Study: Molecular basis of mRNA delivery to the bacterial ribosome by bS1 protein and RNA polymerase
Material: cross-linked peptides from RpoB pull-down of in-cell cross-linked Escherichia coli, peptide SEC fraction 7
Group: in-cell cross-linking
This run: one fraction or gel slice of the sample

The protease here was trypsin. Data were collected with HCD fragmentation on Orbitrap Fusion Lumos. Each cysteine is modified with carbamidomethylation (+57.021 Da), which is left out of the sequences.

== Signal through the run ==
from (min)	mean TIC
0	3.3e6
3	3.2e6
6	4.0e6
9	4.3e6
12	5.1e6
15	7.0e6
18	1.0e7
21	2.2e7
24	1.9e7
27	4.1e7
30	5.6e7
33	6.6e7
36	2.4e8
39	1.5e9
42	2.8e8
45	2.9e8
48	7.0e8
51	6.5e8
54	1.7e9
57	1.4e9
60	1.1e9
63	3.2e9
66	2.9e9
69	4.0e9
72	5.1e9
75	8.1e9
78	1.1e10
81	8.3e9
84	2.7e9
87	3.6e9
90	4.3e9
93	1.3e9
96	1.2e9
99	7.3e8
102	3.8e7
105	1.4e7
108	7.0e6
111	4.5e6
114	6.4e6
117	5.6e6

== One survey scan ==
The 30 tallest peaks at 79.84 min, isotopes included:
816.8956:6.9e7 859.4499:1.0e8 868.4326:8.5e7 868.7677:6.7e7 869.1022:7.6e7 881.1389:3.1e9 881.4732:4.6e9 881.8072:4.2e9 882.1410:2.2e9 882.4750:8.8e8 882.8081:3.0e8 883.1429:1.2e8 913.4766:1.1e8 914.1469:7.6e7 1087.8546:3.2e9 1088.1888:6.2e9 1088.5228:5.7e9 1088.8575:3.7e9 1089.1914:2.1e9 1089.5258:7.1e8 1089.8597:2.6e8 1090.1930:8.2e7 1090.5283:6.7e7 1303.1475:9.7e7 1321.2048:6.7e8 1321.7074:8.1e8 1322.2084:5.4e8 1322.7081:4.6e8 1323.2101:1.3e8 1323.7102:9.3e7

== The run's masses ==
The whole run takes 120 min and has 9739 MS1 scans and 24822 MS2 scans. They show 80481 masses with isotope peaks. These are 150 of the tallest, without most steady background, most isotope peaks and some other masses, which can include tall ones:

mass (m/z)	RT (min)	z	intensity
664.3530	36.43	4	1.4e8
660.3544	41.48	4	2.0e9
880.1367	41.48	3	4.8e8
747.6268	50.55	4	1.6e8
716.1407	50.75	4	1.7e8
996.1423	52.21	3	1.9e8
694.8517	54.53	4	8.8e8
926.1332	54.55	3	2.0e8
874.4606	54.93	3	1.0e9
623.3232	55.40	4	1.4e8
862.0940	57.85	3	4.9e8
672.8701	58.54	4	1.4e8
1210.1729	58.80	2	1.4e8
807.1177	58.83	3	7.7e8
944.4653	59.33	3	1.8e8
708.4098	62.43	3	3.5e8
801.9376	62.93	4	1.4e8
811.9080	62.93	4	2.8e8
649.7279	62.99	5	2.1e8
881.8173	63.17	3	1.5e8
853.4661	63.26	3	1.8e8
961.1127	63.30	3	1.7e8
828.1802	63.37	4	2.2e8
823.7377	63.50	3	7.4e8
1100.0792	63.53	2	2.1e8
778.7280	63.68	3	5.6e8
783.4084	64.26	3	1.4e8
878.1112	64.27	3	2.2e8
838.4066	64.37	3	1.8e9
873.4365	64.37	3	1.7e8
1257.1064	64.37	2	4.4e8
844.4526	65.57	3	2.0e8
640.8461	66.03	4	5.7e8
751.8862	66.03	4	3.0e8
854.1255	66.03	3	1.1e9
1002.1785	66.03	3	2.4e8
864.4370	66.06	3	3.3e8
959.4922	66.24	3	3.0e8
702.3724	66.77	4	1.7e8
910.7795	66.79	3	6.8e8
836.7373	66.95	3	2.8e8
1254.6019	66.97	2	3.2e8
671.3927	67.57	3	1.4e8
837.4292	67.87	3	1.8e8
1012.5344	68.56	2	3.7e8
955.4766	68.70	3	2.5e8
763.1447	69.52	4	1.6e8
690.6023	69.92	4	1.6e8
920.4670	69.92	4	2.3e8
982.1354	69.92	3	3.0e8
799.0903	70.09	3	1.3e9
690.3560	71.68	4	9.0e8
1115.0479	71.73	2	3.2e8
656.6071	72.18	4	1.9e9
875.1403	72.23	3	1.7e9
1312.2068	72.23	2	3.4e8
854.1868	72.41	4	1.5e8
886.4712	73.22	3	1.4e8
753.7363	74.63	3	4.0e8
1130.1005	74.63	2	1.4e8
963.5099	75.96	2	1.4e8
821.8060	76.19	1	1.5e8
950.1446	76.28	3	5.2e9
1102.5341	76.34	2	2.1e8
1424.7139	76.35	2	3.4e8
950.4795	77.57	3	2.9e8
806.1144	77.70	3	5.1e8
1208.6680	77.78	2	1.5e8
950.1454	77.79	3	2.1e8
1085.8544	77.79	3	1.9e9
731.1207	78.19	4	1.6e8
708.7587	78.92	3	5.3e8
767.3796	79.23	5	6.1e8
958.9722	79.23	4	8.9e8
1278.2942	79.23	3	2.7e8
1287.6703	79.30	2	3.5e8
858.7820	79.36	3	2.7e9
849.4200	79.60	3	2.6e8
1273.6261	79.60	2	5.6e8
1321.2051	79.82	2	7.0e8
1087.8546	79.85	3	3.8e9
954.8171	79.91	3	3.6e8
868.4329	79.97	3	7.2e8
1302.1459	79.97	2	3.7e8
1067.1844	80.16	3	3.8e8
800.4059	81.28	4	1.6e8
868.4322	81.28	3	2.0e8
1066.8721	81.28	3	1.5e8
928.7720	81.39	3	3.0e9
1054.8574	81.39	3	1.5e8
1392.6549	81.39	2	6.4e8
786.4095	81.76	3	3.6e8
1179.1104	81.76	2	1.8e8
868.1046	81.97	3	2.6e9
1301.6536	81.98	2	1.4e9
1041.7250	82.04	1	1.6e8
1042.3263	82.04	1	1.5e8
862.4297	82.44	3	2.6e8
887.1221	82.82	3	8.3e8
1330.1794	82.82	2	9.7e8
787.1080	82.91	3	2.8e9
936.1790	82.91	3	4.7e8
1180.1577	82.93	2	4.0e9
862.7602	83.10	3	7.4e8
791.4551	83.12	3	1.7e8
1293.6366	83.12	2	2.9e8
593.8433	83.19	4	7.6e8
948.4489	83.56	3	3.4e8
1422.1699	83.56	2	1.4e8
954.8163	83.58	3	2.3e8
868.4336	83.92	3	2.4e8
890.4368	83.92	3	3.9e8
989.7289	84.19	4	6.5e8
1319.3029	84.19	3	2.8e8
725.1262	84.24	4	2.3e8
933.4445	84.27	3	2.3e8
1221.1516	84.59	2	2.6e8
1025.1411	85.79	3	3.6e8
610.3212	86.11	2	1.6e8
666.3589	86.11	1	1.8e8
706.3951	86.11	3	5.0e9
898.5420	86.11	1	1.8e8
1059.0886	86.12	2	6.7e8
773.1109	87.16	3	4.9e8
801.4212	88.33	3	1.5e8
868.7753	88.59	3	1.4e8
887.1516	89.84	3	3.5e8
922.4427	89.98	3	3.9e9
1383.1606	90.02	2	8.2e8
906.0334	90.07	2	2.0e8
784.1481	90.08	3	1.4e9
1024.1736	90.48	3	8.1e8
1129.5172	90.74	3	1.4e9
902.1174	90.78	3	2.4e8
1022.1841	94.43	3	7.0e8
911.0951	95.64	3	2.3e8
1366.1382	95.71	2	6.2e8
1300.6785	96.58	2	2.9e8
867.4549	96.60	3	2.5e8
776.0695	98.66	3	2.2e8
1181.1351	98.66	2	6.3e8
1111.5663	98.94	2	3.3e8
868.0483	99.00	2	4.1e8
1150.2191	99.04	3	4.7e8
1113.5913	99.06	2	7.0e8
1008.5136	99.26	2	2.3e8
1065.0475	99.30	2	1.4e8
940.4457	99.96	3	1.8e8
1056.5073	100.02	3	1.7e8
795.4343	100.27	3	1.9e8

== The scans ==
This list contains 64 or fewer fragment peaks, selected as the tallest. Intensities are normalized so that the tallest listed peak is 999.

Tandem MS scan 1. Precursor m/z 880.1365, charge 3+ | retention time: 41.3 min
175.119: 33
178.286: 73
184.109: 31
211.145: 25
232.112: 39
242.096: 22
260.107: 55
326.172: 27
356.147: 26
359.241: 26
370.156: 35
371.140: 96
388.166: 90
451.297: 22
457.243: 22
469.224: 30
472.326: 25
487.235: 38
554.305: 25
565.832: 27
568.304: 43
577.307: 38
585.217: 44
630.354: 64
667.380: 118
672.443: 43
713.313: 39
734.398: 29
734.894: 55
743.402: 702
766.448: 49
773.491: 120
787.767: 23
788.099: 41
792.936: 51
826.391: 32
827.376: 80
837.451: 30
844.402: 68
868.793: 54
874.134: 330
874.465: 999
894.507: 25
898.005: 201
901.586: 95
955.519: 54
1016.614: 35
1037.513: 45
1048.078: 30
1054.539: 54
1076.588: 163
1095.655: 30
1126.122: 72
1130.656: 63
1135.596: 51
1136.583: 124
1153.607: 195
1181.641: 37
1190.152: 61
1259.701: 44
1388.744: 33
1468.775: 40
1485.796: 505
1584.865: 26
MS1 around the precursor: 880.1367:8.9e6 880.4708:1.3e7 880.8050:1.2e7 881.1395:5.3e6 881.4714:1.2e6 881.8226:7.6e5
Peak annotations: 175.12: y1; 359.24: y3; 472.33: y4; 672.44: y6; 773.49: y7; 901.59: y8; 451.30: y8++; 1016.61: y9; 1130.66: y10; 565.83: y10++; 1259.70: y11; 630.35: y11++; 1388.74: y12; 1485.80: y13; 743.40: y13++; 1584.87: y14; 792.94: y14++; 898.01: y16++; 955.52: y17++; 1048.08: y19++; 1076.59: y20++; 1126.12: y21++; 1190.15: y22++; 837.45: y23+++; 260.11: b2; 388.17: b3; 487.24: b4; 844.40: b8; 1054.54: b10; 1153.61: b11; 577.31: b11++; 1468.78: y13-NH3; 734.40: y13-H2O++; 734.89: y13-NH3++; 1181.64: y22-NH3++; 242.10: b2-H2O; 370.16: b3-H2O; 371.14: b3-NH3; 469.22: b4-H2O; 826.39: b8-H2O; 827.38: b8-NH3; 1037.51: b10-NH3; 1135.60: b11-H2O; 1136.58: b11-NH3; 568.30: b11-H2O++; 232.11: a2; 874.13: prec-H2O+++; 874.47: prec-NH3+++; 211.15: internal PL; 326.17: internal DPL; 356.15: internal PEE; 585.22: internal PEEND; 713.31: internal PEENDK
Top candidate: QMQVGGKDPLVPEENDKTTVIALR (high, 99%)
Protein: DNA-directed RNA polymerase subunit omega (rpoZ, P0A802)

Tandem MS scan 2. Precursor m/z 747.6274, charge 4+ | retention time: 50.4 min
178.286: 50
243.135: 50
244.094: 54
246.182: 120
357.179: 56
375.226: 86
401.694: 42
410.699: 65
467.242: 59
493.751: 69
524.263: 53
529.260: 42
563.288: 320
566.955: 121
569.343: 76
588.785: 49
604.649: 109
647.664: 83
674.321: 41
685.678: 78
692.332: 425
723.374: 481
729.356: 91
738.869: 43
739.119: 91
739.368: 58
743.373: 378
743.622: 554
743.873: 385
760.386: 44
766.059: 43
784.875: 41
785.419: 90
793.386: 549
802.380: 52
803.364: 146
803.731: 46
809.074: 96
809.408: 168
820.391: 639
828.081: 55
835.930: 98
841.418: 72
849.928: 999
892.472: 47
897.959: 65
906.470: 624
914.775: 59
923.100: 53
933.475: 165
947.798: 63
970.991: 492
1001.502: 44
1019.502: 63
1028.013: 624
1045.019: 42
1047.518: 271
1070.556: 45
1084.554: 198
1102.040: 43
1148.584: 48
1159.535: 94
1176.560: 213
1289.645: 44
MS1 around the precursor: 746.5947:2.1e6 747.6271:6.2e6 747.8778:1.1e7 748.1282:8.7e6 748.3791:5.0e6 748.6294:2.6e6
Peak annotations: 246.18: y2; 375.23: y3; 563.29: y5; 692.33: y6; 820.39: y7; 410.70: y7++; 933.48: y8; 467.24: y8++; 1047.52: y9; 524.26: y9++; 1176.56: y10; 588.79: y10++; 1289.65: y11; 1001.50: y17++; 1045.02: y18++; 1102.04: y19++; 569.34: b5; 785.42: b7; 493.75: b9++; 729.36: b13++; 793.39: b14++; 849.93: b15++; 566.96: b15+++; 906.47: b16++; 604.65: b16+++; 970.99: b17++; 647.66: b17+++; 1028.01: b18++; 685.68: b18+++; 1084.55: b19++; 723.37: b19+++; 1148.58: b20++; 766.06: b20+++; 809.07: b21+++; 828.08: b22+++; 914.78: b24+++; 947.80: b25+++; 674.32: y6-H2O; 802.38: y7-H2O; 803.36: y7-NH3; 401.69: y7-H2O++; 1159.54: y10-NH3; 784.88: b14-NH3++; 841.42: b15-NH3++; 897.96: b16-NH3++; 1019.50: b18-NH3++; 743.37: prec-NH3++++; 243.14: internal IE; 244.09: internal EN; 357.18: internal DQL; 743.62: prec-NH3++++ 13C; 743.87: prec-NH3++++ 13C2; 809.41: b21+++ 13C
Top candidate: RAVIESENSAERDQLLENLQEGMEVK (high, 99%)
Protein: Small ribosomal subunit protein bS1 (rpsA, P0AG69)

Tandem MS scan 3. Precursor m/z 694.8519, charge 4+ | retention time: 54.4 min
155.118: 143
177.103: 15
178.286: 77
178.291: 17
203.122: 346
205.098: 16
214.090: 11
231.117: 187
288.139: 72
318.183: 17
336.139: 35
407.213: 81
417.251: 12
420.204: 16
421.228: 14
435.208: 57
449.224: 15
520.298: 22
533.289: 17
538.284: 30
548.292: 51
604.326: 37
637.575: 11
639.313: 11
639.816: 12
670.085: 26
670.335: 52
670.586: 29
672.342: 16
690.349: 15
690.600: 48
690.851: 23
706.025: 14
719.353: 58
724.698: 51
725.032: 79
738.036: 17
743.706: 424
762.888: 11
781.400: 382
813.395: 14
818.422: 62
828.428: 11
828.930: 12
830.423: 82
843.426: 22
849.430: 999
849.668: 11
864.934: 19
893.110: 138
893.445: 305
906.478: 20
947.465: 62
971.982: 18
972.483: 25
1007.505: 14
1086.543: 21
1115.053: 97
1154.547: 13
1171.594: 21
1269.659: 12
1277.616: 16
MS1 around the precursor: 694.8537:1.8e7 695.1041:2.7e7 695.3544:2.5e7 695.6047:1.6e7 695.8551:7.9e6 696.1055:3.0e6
Peak annotations: 420.20: y3; 533.29: y4; 604.33: y5; 719.35: y6; 818.42: y7; 947.47: y8; 538.28: y9++; 1277.62: y11; 639.31: y11++; 828.43: y15++; 906.48: y16++; 1007.51: y18++; 1086.54: y20++; 724.70: y20+++; 1115.05: y21++; 743.71: y21+++; 1171.59: y22++; 781.40: y22+++; 830.42: y23+++; 849.43: y24+++; 893.11: y25+++; 670.09: y25++++; 231.12: b2; 288.14: b3; 435.21: b4; 548.29: b5; 725.03: b21+++; 203.12: a2; 407.21: a4; 520.30: a5; 690.35: prec-H2O++++; 690.60: prec-NH3++++; 177.10: internal GF-CO; 205.10: internal GF; 318.18: internal GFI; 336.14: internal MGF; 449.22: internal MGFI; 639.82: y11++ 13C; 670.34: y25++++ 13C; 670.59: y25++++ 13C2; 690.85: prec-NH3++++ 13C; 828.93: y15++ 13C; 893.45: y25+++ 13C
Top candidate: VMGFIGGTSDRPAPISDKEVDAIMNR (high, 99%)
Protein: Transcription termination/antitermination protein NusG (nusG, P0AFG1)

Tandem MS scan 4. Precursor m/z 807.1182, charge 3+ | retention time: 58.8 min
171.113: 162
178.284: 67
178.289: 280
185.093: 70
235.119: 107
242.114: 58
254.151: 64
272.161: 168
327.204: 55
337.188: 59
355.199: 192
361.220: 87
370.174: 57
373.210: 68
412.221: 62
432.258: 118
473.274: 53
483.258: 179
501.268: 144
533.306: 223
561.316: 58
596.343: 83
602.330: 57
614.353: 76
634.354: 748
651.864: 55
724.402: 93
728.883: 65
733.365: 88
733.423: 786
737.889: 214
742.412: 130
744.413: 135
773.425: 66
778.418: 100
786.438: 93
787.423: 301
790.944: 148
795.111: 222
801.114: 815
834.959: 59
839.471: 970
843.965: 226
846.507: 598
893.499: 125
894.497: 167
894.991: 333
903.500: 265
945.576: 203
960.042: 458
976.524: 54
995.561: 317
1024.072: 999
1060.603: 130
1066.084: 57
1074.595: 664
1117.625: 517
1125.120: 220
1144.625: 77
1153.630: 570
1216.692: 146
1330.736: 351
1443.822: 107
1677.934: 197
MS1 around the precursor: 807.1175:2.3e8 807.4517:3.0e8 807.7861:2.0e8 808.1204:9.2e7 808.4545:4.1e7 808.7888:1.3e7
Peak annotations: 361.22: y3; 432.26: y4; 533.31: y5; 634.35: y6; 733.42: y7; 846.51: y8; 945.58: y9; 1060.60: y10; 1117.63: y11; 1216.69: y12; 1330.74: y13; 1443.82: y14; 790.94: y15++; 1677.93: y16; 903.50: y17++; 960.04: y18++; 995.56: y19++; 1024.07: y20++; 1074.60: y21++; 1125.12: y22++; 1153.63: y23++; 171.11: b2; 272.16: b3; 373.21: b4; 501.27: b6; 614.35: b7; 742.41: b8; 839.47: b9; 976.52: b10; 602.33: b12++; 651.86: b13++; 737.89: b15++; 787.42: b16++; 843.97: b17++; 893.50: b18++; 894.50: y17-H2O++; 894.99: y17-NH3++; 1066.08: y21-NH3++; 1144.63: y23-H2O++; 254.15: b3-H2O; 355.20: b4-H2O; 412.22: b5-H2O; 483.26: b6-H2O; 596.34: b7-H2O; 724.40: b8-H2O; 728.88: b15-H2O++; 778.42: b16-H2O++; 834.96: b17-H2O++; 473.27: a6; 801.11: prec-H2O+++; 235.12: internal PH; 327.20: internal INV; 561.32: internal PHINV
Top candidate: IGTTGAIQPHINVGDVLVTTASVR (high, 99%)
Protein: Uridine phosphorylase (udp, P12758)

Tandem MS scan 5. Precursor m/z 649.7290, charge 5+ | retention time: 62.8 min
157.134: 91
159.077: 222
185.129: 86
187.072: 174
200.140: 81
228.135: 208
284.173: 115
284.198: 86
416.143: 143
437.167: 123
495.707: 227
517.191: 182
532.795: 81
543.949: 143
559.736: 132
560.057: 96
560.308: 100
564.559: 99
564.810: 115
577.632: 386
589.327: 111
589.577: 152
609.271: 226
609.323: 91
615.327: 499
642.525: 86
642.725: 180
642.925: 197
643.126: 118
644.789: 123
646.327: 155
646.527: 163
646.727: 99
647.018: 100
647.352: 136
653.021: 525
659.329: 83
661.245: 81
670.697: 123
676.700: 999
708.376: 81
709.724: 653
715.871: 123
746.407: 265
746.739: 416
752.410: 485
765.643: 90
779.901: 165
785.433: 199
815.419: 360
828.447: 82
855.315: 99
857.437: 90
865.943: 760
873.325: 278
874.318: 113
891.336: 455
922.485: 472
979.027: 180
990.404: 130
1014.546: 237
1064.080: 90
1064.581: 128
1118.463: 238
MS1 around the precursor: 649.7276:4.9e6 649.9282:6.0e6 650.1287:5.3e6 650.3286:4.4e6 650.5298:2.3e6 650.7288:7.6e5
Peak annotations: 284.17: y2; 659.33: y11++; 715.87: y12++; 779.90: y13++; 815.42: y14++; 543.95: y14+++; 865.94: y15++; 577.63: y15+++; 922.49: y16++; 615.33: y16+++; 979.03: y17++; 653.02: y17+++; 1014.55: y18++; 676.70: y18+++; 1064.08: y19++; 709.72: y19+++; 752.41: y20+++; 785.43: y21+++; 828.45: y22+++; 187.07: b2; 416.14: b4; 517.19: b5; 661.25: b7; 891.34: b9; 990.40: b10; 1118.46: b11; 857.44: y15-NH3++; 873.33: b9-H2O; 874.32: b9-NH3; 159.08: a2; 646.33: prec-NH3^5; 157.13: internal AL-CO; 185.13: internal AL; 200.14: internal VQ-CO; 228.14: internal VQ; 284.20: internal VAL; 646.53: prec-NH3^5 13C; 646.73: prec-NH3^5 13C2; 1064.58: y19++ 13C
Top candidate: DANDTGSTEVQVALLTAQINHLQGHFAEHK (high, 99%)
Protein: Small ribosomal subunit protein uS15 (rpsO, Q8X9M2)

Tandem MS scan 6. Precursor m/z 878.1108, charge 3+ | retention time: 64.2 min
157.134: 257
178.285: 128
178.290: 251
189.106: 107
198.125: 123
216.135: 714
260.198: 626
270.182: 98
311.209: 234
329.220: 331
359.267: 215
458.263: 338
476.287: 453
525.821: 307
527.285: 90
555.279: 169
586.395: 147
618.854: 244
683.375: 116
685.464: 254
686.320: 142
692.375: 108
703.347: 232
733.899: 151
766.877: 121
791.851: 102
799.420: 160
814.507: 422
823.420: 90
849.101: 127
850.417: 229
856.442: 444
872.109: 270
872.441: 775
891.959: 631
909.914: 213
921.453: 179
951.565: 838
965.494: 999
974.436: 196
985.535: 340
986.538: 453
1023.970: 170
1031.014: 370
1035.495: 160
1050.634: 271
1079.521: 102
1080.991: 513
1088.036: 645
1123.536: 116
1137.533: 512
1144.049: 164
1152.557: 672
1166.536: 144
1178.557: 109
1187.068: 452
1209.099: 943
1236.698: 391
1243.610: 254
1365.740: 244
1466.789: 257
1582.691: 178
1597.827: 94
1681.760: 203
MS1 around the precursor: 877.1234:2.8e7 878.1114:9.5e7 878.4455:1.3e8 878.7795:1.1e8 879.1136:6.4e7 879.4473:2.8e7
Peak annotations: 260.20: y2; 359.27: y3; 586.40: y5; 685.46: y6; 814.51: y7; 951.57: y8; 476.29: y8++; 1050.63: y9; 525.82: y9++; 1236.70: y11; 618.85: y11++; 1365.74: y12; 683.38: y12++; 1466.79: y13; 733.90: y13++; 1597.83: y14; 799.42: y14++; 856.44: y15++; 891.96: y16++; 965.49: y17++; 1031.01: y18++; 1088.04: y19++; 1152.56: y20++; 1209.10: y21++; 849.10: y22+++; 216.14: b2; 329.22: b3; 458.26: b4; 703.35: b6; 850.42: b7; 921.45: b8; 1035.50: b9; 1166.54: b10; 1582.69: b14; 791.85: b14++; 1681.76: b15; 909.91: b16++; 974.44: b17++; 1023.97: b18++; 1080.99: b19++; 1137.53: b20++; 1187.07: b21++; 1243.61: b22++; 1079.52: y19-NH3++; 1144.05: y20-NH3++; 198.13: b2-H2O; 311.21: b3-H2O; 555.28: b5-NH3; 686.32: b6-NH3; 1178.56: b21-NH3++; 872.11: prec-H2O+++; 872.44: prec-NH3+++
Top candidate: SKLENMFANMTEGEVHEVNIVLK (high, 99%)
Protein: Translation initiation factor IF-2 (infB, P0A706)

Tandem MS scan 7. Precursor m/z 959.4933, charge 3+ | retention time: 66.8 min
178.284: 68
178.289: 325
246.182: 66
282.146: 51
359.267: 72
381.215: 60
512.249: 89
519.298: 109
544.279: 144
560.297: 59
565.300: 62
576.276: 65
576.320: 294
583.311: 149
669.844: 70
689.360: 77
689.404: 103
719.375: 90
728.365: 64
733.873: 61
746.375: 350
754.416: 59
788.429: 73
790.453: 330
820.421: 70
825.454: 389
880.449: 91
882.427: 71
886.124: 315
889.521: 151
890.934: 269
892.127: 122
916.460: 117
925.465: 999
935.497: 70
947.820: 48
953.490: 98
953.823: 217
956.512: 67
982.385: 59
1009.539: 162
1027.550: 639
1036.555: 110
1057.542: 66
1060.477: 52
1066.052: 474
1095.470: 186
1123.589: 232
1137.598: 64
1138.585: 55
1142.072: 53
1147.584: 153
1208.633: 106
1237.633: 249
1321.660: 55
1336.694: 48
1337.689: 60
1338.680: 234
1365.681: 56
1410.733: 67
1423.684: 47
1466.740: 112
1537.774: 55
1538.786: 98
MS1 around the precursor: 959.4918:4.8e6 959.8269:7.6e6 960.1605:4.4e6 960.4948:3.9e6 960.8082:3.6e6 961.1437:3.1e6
Peak annotations: 246.18: y2; 359.27: y3; 519.30: y4; 576.32: y5; 689.40: y6; 790.45: y7; 889.52: y8; 1036.56: y9; 1123.59: y10; 1237.63: y11; 1338.68: y12; 669.84: y12++; 1466.74: y13; 733.87: y13++; 1537.77: y14; 925.47: y18++; 1066.05: y21++; 1147.58: y22++; 1337.69: y26++; 892.13: y26+++; 583.31: b6; 746.38: b7; 956.51: b9; 1027.55: b10; 1410.73: b15; 1538.79: b16; 916.46: y18-H2O++; 1057.54: y21-NH3++; 1138.59: y22-H2O++; 282.15: b3-H2O; 565.30: b6-H2O; 728.37: b7-H2O; 1009.54: b10-H2O; 953.49: prec-H2O+++; 953.82: prec-NH3+++; 381.22: internal PPSV; 512.25: internal PGSAAQ; 544.28: internal PPSVY
Top candidate: TTPPSVYPLAPGSAAQTNSM[+15.9949]VTLGCLVK (high, 99%)

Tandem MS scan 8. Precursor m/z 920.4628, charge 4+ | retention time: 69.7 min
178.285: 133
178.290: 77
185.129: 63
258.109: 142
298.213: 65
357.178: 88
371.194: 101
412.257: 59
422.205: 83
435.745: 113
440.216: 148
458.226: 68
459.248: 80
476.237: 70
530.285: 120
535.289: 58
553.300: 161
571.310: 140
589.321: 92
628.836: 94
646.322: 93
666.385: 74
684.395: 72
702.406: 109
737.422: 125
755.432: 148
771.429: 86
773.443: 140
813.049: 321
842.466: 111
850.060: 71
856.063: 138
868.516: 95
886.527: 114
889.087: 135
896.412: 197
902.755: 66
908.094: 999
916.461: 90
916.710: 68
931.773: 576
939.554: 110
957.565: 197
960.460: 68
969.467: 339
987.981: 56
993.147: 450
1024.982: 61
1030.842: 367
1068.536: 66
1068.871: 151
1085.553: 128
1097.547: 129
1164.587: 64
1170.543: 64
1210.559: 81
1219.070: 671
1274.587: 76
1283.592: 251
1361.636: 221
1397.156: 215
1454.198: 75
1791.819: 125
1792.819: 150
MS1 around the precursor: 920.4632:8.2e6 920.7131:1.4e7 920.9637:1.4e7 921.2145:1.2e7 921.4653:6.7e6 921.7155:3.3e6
Peak annotations: 459.25: y3; 530.29: y4; 771.43: y6; 842.47: y7; 1085.55: y9; 1791.82: y15; 896.41: y15++; 960.46: y16++; 1024.98: y17++; 1170.54: y19++; 1219.07: y20++; 813.05: y20+++; 1283.59: y21++; 856.06: y21+++; 889.09: y22+++; 1361.64: y23++; 908.09: y23+++; 1397.16: y24++; 931.77: y24+++; 969.47: y25+++; 993.15: y26+++; 1030.84: y27+++; 1068.54: y28+++; 1097.55: y29+++; 476.24: b5; 589.32: b6; 702.41: b7; 773.44: b8; 886.53: b9; 957.57: b10; 1210.56: y20-NH3++; 1274.59: y21-H2O++; 258.11: b3-H2O; 371.19: b4-H2O; 458.23: b5-H2O; 571.31: b6-H2O; 684.40: b7-H2O; 755.43: b8-H2O; 868.52: b9-H2O; 939.55: b10-H2O; 185.13: internal LA; 298.21: internal ILA; 357.18: internal AGVE; 646.32: internal PYQEK; 1068.87: y28+++ 13C; 1792.82: y15 13C
Top candidate: TSSLSILAIAGVEPYQEKPGEEYMNEAQLAHFR (high, 99%)
Protein: RNA polymerase-binding transcription factor DksA (dksA, P0ABS3)

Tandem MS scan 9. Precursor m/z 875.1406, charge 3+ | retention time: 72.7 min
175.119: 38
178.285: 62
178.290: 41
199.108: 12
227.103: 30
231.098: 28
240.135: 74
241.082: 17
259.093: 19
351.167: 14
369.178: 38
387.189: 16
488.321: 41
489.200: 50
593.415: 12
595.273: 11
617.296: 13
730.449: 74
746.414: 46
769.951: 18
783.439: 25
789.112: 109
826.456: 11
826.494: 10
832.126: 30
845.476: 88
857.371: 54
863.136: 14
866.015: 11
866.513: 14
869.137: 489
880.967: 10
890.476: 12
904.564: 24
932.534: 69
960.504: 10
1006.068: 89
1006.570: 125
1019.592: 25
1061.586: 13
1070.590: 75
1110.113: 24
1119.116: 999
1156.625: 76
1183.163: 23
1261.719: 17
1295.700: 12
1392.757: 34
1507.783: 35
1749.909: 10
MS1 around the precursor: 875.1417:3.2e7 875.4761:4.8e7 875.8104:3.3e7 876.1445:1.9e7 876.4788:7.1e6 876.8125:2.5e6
Peak annotations: 175.12: y1; 488.32: y4; 730.45: y6; 845.48: y7; 960.50: y8; 1156.63: y10; 769.95: y13++; 826.49: y14++; 932.53: y16++; 1006.07: y17++; 1070.59: y18++; 1119.12: y19++; 746.41: y19+++; 1183.16: y20++; 789.11: y20+++; 832.13: y21+++; 259.09: b2; 387.19: b3; 1295.70: y11-NH3; 866.02: y15-H2O++; 866.51: y15-NH3++; 1061.59: y18-H2O++; 1110.11: y19-H2O++; 241.08: b2-H2O; 369.18: b3-H2O; 595.27: b5-H2O; 857.37: b7-H2O; 880.97: b15-H2O++; 231.10: a2; 869.14: prec-H2O+++; 199.11: internal PE-CO; 227.10: internal PE; 489.20: internal PEFD; 593.42: internal PILLR; 1006.57: y17++ 13C
Top candidate: EEKPEFDPILLRPVDDLELTVR (high, 99%)
Protein: DNA-directed RNA polymerase subunit alpha (rpoA, P0A7Z6)

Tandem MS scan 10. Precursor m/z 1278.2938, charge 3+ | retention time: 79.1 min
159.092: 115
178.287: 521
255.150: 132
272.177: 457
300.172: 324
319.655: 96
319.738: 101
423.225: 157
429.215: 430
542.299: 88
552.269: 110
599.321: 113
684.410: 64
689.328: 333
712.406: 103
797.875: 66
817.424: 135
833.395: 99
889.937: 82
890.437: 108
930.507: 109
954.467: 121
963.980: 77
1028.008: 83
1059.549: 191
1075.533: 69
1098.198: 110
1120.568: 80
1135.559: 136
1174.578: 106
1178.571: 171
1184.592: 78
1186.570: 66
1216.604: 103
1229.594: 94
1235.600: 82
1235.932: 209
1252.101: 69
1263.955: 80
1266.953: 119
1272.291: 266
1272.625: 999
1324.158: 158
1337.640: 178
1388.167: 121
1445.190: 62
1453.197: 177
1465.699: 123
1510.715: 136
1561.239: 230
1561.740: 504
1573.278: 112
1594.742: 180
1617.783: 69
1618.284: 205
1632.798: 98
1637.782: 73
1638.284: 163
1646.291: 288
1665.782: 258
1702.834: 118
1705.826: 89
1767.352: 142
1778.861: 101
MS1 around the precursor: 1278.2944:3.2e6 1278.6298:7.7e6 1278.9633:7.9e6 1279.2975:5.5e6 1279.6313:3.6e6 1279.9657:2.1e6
Peak annotations: 423.23: y3; 552.27: y4; 689.33: y5; 817.42: y6; 930.51: y7; 1059.55: y8; 1174.58: y9; 1337.64: y10; 1465.70: y11; 1594.74: y12; 797.88: y12++; 1665.78: y13; 833.40: y13++; 1778.86: y14; 889.94: y14++; 1324.16: y21++; 1453.20: y23++; 1510.72: y24++; 1561.24: y25++; 1617.78: y26++; 1646.29: y27++; 1702.83: y28++; 1135.56: y28+++; 1767.35: y29++; 1178.57: y29+++; 300.17: b2; 429.22: b3; 542.30: b4; 599.32: b5; 712.41: b6; 1186.57: b10; 963.98: b16++; 1028.01: b17++; 1184.59: b20++; 1705.83: b28++; 1637.78: y27-NH3++; 1632.80: b27-NH3++; 272.18: a2; 684.41: a6; 1272.29: prec-H2O+++; 1272.63: prec-NH3+++; 159.09: W immonium; 890.44: y14++ 13C; 1561.74: y25++ 13C; 1618.28: y26++ 13C; 1638.28: y27-NH3++ 13C
Top candidate: WLELGLTDEEKQNQLEQLAEQYDELKHEFEK (high, 99%)
Protein: DNA-directed RNA polymerase subunit beta (rpoB, P0A8V4)

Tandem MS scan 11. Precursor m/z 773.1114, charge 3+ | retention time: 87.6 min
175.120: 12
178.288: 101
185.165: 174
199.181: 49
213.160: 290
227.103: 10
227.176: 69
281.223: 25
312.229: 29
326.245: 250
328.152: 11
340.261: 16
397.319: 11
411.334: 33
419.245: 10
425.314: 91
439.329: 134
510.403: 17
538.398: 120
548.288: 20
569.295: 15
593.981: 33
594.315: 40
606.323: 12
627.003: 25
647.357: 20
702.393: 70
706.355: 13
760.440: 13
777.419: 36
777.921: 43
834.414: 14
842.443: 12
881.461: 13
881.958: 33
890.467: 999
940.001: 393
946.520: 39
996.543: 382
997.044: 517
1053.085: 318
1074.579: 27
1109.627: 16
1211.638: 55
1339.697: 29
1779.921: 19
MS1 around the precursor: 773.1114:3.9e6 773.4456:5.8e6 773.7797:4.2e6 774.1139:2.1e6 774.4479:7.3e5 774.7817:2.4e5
Peak annotations: 175.12: y1; 419.25: y3; 548.29: y4; 647.36: y5; 760.44: y6; 946.52: y7; 1074.58: y8; 1211.64: y9; 606.32: y9++; 1339.70: y10; 777.42: y12++; 1779.92: y14; 890.47: y14++; 940.00: y15++; 996.54: y16++; 1053.09: y17++; 702.39: y17+++; 1109.63: y18++; 213.16: b2; 326.25: b3; 439.33: b4; 538.40: b5; 881.46: y14-H2O++; 881.96: y14-NH3++; 185.17: a2; 411.33: a4; 510.40: a5; 199.18: internal LI-CO; 227.10: internal PE; 227.18: internal LI; 328.15: internal PET; 340.26: internal LII; 569.30: internal PETLQ; 706.36: internal PETLQH; 777.92: y12++ 13C; 997.04: y16++ 13C
Top candidate: VLIIVPETLQHQWLVEMLR (high, 99%)
Protein: RNA polymerase-associated protein RapA (rapA, P60241)

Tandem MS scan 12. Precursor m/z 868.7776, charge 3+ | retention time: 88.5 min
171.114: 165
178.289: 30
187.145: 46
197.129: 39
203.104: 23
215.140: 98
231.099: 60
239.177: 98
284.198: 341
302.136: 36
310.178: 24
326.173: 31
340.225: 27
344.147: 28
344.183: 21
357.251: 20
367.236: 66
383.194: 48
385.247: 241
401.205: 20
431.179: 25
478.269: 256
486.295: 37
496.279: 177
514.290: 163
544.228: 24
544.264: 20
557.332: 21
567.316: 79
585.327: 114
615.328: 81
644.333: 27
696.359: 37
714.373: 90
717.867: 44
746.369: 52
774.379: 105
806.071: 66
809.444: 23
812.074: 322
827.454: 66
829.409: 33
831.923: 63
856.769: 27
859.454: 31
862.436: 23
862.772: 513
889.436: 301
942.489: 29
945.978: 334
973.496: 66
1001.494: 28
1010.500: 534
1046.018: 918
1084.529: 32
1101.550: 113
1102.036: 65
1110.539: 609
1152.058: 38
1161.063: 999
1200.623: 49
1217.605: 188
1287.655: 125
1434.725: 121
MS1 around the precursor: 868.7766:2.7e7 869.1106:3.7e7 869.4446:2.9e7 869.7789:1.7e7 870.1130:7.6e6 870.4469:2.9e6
Peak annotations: 310.18: y2; 478.27: y4; 615.33: y5; 746.37: y6; 859.45: y7; 973.50: y8; 1101.55: y9; 1200.62: y10; 1287.66: y11; 644.33: y11++; 1434.73: y12; 717.87: y12++; 831.92: y14++; 889.44: y15++; 945.98: y16++; 1010.50: y17++; 1046.02: y18++; 1110.54: y19++; 1161.06: y20++; 774.38: y20+++; 1217.61: y21++; 812.07: y21+++; 171.11: b2; 284.20: b3; 385.25: b4; 514.29: b5; 585.33: b6; 714.37: b7; 827.45: b8; 942.49: b9; 1084.53: y9-NH3; 1001.49: y17-H2O++; 1102.04: y19-NH3++; 1152.06: y20-H2O++; 367.24: b4-H2O; 496.28: b5-H2O; 567.32: b6-H2O; 696.36: b7-H2O; 809.44: b8-H2O; 357.25: a4; 486.30: a5; 557.33: a6; 862.77: prec-H2O+++; 187.15: internal LT-CO; 197.13: internal LT-H2O; 203.10: internal TE-CO; 215.14: internal LT; 231.10: internal TE; 302.14: internal TEA; 326.17: internal LTE-H2O; 344.15: internal LDD; 344.18: internal LTE; 431.18: internal TEAE
Top candidate: GLLTEAELDDIFSVQNLMHPAYK (high, 99%)
Protein: Aspartate ammonia-lyase (aspA, Q8XDS0)

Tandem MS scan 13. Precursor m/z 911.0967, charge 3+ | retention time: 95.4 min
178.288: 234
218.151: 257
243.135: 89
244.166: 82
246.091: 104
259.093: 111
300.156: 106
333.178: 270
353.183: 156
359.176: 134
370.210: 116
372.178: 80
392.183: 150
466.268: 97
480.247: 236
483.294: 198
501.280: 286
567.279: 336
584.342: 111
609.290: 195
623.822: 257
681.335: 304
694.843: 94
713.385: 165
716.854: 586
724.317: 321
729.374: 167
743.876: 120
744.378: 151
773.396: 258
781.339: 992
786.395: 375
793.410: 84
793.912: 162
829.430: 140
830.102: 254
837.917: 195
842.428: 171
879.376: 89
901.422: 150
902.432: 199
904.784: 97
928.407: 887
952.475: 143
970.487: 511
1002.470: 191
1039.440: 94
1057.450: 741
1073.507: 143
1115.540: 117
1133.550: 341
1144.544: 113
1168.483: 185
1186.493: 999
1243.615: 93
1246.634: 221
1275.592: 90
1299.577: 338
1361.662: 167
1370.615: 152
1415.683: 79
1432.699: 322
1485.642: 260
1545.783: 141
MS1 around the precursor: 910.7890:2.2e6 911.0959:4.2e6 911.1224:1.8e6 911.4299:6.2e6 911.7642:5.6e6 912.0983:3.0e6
Peak annotations: 218.15: y2; 333.18: y3; 480.25: y4; 609.29: y5; 724.32: y6; 781.34: y7; 928.41: y8; 1057.45: y9; 1186.49: y10; 1299.58: y11; 1370.62: y12; 1485.64: y13; 370.21: b3; 483.29: b4; 584.34: b5; 713.39: b6; 842.43: b7; 970.49: b8; 1133.55: b9; 1246.63: b10; 1361.66: b11; 1432.70: b12; 1545.78: b13; 1039.44: y9-H2O; 1168.48: y10-H2O; 353.18: b3-NH3; 466.27: b4-NH3; 952.48: b8-H2O; 1115.54: b9-H2O; 1415.68: b12-NH3; 243.14: internal LE; 259.09: internal EE; 300.16: internal LDA; 372.18: internal LEE; 392.18: internal YLD
Top candidate: QQILTEEQYLDALEEFGDEFDAK (high, 99%)
Protein: DNA-directed RNA polymerase subunit beta' (rpoC, P0A8T8)

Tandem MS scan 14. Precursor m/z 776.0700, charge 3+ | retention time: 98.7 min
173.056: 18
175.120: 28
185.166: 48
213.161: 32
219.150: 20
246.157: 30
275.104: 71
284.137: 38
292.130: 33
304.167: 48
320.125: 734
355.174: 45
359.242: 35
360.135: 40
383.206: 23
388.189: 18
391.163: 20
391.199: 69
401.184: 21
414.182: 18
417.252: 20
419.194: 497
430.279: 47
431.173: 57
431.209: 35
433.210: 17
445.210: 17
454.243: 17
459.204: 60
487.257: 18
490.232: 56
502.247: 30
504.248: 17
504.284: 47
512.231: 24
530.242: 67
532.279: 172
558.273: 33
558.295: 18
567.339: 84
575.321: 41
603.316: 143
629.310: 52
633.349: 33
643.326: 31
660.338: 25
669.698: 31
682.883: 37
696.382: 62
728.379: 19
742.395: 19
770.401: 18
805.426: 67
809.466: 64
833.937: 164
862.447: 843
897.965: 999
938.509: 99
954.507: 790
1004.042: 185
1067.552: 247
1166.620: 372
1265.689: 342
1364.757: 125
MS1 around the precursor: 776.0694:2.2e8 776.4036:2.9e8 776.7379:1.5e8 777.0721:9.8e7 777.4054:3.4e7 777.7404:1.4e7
Peak annotations: 175.12: y1; 246.16: y2; 359.24: y3; 430.28: y4; 567.34: y5; 696.38: y6; 809.47: y7; 938.51: y8; 1067.55: y9; 1166.62: y10; 1265.69: y11; 633.35: y11++; 1364.76: y12; 682.88: y12++; 805.43: y15++; 833.94: y16++; 862.45: y17++; 897.97: y18++; 954.51: y19++; 1004.04: y20++; 669.70: y20+++; 173.06: b2; 320.13: b3; 419.19: b4; 532.28: b5; 603.32: b6; 660.34: b7; 401.18: b4-H2O; 292.13: a3; 391.20: a4; 504.28: a5; 575.32: a6; 770.40: prec-NH3+++; 185.17: internal VI-CO; 213.16: internal VI; 304.17: internal GFV; 417.25: internal GFVI
Top candidate: DGFVIAGGGGMVVVEELEHALAR (high, 99%)
Protein: 3-oxoacyl-[acyl-carrier-protein] synthase 1 (fabB, P0A953)

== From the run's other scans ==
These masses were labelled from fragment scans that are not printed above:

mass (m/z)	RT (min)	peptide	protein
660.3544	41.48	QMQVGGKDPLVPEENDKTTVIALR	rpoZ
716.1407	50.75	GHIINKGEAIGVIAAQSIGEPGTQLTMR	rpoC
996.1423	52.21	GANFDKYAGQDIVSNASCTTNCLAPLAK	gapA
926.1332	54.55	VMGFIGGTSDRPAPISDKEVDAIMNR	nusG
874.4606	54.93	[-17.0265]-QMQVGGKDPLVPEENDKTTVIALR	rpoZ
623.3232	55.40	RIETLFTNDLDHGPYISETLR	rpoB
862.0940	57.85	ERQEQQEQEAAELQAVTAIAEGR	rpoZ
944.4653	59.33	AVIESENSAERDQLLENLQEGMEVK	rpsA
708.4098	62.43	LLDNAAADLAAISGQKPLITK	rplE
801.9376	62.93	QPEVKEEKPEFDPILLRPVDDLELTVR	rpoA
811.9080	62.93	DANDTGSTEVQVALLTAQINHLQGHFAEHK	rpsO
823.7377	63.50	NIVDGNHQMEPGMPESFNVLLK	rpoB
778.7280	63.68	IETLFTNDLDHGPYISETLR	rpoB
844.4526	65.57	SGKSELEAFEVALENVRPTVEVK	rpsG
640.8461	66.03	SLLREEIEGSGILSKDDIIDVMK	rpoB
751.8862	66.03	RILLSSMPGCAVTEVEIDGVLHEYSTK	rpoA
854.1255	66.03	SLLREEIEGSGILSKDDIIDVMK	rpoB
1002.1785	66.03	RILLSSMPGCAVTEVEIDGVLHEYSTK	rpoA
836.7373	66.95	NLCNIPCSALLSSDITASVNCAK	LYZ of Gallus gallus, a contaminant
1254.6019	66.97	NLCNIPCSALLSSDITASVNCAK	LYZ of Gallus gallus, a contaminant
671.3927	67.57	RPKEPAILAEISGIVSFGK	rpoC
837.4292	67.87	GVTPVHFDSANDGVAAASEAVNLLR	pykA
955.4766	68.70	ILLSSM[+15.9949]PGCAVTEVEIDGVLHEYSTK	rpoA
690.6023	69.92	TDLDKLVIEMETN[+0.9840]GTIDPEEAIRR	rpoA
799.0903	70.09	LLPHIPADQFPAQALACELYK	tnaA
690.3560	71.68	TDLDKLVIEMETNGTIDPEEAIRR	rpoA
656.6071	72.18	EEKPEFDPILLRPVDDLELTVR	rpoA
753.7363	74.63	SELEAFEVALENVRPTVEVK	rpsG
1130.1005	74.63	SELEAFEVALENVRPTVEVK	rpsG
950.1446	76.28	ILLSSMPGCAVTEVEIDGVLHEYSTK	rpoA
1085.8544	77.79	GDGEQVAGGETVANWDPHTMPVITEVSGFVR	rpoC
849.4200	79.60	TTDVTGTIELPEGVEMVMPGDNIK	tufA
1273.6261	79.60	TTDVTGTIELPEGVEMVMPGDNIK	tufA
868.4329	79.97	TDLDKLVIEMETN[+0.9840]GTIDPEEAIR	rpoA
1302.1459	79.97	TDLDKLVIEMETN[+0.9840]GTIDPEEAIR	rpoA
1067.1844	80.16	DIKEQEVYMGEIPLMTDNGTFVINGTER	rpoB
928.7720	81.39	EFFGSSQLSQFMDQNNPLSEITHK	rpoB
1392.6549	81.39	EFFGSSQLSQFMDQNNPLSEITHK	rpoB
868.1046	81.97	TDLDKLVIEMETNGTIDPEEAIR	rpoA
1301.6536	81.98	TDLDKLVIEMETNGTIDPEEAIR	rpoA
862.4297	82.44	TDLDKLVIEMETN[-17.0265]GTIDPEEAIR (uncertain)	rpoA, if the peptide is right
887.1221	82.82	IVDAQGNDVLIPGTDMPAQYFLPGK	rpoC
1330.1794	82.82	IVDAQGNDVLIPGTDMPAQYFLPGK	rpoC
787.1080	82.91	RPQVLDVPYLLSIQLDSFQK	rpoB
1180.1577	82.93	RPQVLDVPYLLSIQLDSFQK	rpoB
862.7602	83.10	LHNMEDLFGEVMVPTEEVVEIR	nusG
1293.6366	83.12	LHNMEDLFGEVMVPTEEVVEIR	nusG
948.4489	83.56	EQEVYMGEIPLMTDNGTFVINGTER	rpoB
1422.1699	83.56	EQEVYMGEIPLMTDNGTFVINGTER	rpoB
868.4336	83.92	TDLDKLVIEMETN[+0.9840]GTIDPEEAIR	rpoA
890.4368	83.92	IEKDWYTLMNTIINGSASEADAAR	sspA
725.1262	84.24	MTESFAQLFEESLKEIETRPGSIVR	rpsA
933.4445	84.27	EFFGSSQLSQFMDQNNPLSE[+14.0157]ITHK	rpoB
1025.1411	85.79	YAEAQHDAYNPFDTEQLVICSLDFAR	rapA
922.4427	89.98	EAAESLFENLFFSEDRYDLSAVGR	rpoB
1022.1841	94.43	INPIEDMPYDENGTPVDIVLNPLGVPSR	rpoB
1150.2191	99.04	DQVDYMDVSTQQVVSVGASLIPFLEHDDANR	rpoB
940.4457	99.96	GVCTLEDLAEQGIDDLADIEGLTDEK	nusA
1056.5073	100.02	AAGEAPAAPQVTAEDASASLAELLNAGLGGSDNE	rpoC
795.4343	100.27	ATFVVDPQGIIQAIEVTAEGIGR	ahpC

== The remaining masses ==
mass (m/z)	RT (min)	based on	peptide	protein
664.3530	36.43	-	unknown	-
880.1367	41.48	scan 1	QMQVGGKDPLVPEENDKTTVIALR	rpoZ
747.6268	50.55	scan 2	RAVIESENSAERDQLLENLQEGMEVK	rpsA
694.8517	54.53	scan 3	VMGFIGGTSDRPAPISDKEVDAIMNR	nusG
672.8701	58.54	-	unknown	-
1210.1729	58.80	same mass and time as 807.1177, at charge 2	IGTTGAIQPHINVGDVLVTTASVR	udp
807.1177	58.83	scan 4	IGTTGAIQPHINVGDVLVTTASVR	udp
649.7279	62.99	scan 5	DANDTGSTEVQVALLTAQINHLQGHFAEHK	rpsO
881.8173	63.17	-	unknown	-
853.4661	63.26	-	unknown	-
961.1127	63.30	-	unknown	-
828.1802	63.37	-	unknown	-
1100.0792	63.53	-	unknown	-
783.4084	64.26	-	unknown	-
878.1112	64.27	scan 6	SKLENMFANMTEGEVHEVNIVLK	infB
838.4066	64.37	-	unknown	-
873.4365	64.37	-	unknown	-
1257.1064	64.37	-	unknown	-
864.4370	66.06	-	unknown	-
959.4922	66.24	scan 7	TTPPSVYPLAPGSAAQTNSM[+15.9949]VTLGCLVK	-
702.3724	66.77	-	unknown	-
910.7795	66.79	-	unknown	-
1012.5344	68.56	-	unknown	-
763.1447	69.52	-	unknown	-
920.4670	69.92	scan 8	TSSLSILAIAGVEPYQEKPGEEYMNEAQLAHFR	dksA
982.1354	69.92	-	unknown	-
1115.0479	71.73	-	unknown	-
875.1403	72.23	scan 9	EEKPEFDPILLRPVDDLELTVR	rpoA
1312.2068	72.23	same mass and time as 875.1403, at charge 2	EEKPEFDPILLRPVDDLELTVR	rpoA
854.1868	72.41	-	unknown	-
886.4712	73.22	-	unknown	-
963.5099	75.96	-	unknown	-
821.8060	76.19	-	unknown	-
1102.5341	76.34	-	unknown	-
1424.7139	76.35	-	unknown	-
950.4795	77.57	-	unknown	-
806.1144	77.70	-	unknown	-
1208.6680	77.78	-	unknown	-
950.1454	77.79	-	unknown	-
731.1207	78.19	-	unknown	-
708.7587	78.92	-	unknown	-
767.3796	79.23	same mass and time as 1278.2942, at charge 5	WLELGLTDEEKQNQLEQLAEQYDELKHEFEK	rpoB
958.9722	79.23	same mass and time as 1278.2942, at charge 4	WLELGLTDEEKQNQLEQLAEQYDELKHEFEK	rpoB
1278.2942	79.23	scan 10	WLELGLTDEEKQNQLEQLAEQYDELKHEFEK	rpoB
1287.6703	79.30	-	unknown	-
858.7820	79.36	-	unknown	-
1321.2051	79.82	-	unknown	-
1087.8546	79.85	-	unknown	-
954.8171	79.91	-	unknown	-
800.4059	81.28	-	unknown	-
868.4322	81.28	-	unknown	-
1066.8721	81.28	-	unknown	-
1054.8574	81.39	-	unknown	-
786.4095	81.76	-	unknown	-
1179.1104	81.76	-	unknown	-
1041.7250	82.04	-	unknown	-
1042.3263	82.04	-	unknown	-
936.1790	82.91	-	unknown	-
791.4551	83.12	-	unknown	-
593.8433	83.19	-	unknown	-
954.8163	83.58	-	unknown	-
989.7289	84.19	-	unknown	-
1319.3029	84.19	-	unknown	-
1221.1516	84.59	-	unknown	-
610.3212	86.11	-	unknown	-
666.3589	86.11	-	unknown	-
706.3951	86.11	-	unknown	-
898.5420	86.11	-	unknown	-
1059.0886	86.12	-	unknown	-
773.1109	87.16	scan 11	VLIIVPETLQHQWLVEMLR	rapA
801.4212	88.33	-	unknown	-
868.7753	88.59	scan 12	GLLTEAELDDIFSVQNLMHPAYK	aspA
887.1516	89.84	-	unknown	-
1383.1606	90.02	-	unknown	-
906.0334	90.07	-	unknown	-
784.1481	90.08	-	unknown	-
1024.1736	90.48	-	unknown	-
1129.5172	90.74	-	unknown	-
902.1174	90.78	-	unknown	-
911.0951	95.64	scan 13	QQILTEEQYLDALEEFGDEFDAK	rpoC
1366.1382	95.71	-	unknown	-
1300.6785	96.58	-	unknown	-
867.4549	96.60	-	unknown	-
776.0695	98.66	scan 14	DGFVIAGGGGMVVVEELEHALAR	fabB
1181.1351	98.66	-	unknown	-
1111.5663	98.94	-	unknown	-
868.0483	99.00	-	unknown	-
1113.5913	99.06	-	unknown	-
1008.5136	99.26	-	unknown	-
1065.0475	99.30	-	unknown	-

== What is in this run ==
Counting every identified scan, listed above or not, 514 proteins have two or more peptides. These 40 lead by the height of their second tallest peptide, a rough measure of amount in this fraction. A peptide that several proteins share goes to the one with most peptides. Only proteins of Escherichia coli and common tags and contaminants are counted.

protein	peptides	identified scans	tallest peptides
DNA-directed RNA polymerase subunit beta (rpoB, P0A8V4)	65	517	3.9e9 3.6e9 3.0e9
DNA-directed RNA polymerase subunit alpha (rpoA, P0A7Z6)	25	368	5.2e9 2.6e9 1.9e9
DNA-directed RNA polymerase subunit beta' (rpoC, P0A8T8)	63	393	1.9e9 8.3e8 5.9e8
Transcription termination/antitermination protein NusG (nusG, P0AFG1)	6	59	8.8e8 7.4e8 2.0e7
DNA-directed RNA polymerase subunit omega (rpoZ, P0A802)	5	110	2.0e9 4.9e8 1.3e7
RNA polymerase-associated protein RapA (rapA, P60241)	24	109	4.9e8 3.6e8 2.0e8
Small ribosomal subunit protein uS7 (rpsG, P02359)	2	13	4.0e8 2.0e8
Glyceraldehyde-3-phosphate dehydrogenase A (gapA, P0A9B4)	11	86	2.1e8 1.9e8 9.1e6
Small ribosomal subunit protein bS1 (rpsA, P0AG69)	11	56	2.3e8 1.8e8 1.6e8
Tryptophanase (tnaA, Q8XB34)	12	42	1.3e9 1.2e8 2.3e7
Transcription termination/antitermination protein NusA (nusA, P0AFF8)	15	40	1.8e8 1.2e8 1.0e8
Translation initiation factor IF-2 (infB, P0A706)	17	79	2.2e8 1.1e8 7.5e7
Small ribosomal subunit protein uS15 (rpsO, Q8X9M2)	15	46	2.8e8 9.9e7 2.1e7
Chaperone protein DnaK (dnaK, P0A6Z0)	20	65	1.3e8 9.8e7 8.1e7
Malate dehydrogenase (mdh, P61891)	10	20	1.3e8 9.8e7 4.9e7
Chaperonin GroEL (groEL, P0A6F7)	17	86	1.3e8 9.7e7 4.8e7
Fructose-bisphosphate aldolase class 2 (fbaA, P0AB72)	9	22	1.3e8 9.7e7 5.3e6
3-oxoacyl-[acyl-carrier-protein] synthase 1 (fabB, P0A953)	10	55	2.2e8 9.6e7 4.2e7
Phosphoglycerate kinase (pgk, Q8XD03)	9	32	9.3e7 7.6e7 4.9e7
Formate acetyltransferase 1 (pflB, P09373)	20	119	8.4e7 7.3e7 5.1e7
RNA polymerase sigma factor RpoS (rpoS, P13445)	11	27	9.0e7 6.3e7 3.8e7
Chaperone protein ClpB (clpB, P63285)	10	18	5.9e7 5.9e7 4.0e7
DNA-binding protein H-NS (hns, P0ACG0)	2	9	1.0e8 5.6e7
Stringent starvation protein A (sspA, P0ACA5)	8	57	3.9e8 5.4e7 5.2e7
Hydrogenase-2 large chain (hybC, P0ACE1)	7	12	7.6e7 5.3e7 3.1e7
Acetate kinase (ackA, P0A6A5)	12	54	9.2e7 5.2e7 5.0e7
Bifunctional aldehyde-alcohol dehydrogenase AdhE (adhE, P0A9Q8)	16	52	9.7e7 4.9e7 4.7e7
Enolase (eno, P0A6Q1)	10	65	8.5e7 4.2e7 2.5e7
Uncharacterized tRNA/rRNA methyltransferase YfiF (yfiF, P0AGJ6)	3	5	5.0e7 4.2e7 1.6e6
Phosphoenolpyruvate-protein phosphotransferase (ptsI, P08839)	13	33	1.0e8 4.1e7 2.6e7
Trigger factor (tig, P0A851)	7	17	5.1e7 3.8e7 1.1e7
Sulfite reductase [NADPH] hemoprotein beta-component (cysI, Q8X7U2)	6	17	5.3e7 3.4e7 1.7e7
DNA gyrase subunit B (gyrB, P0AES7)	8	12	3.4e7 3.4e7 1.7e7
Uridine phosphorylase (udp, P12758)	4	23	7.7e8 3.2e7 2.3e6
Elongation factor Tu (tufA, P0A6N3)	14	111	2.6e8 2.7e7 2.0e7
Small ribosomal subunit protein bS6 (rpsF, P0A4D1)	4	33	5.1e7 2.6e7 9.1e6
Chaperone protein HscA (hscA, P0A6Z2)	7	10	3.1e7 2.6e7 7.2e6
RNA polymerase sigma factor RpoD (rpoD, P00579)	11	39	4.9e7 2.5e7 2.4e7
Cysteine synthase A (cysK, P0ABK6)	7	21	2.8e7 2.5e7 4.1e6
Pyruvate kinase I (pykF, P0AD62)	6	22	4.0e7 2.2e7 1.4e7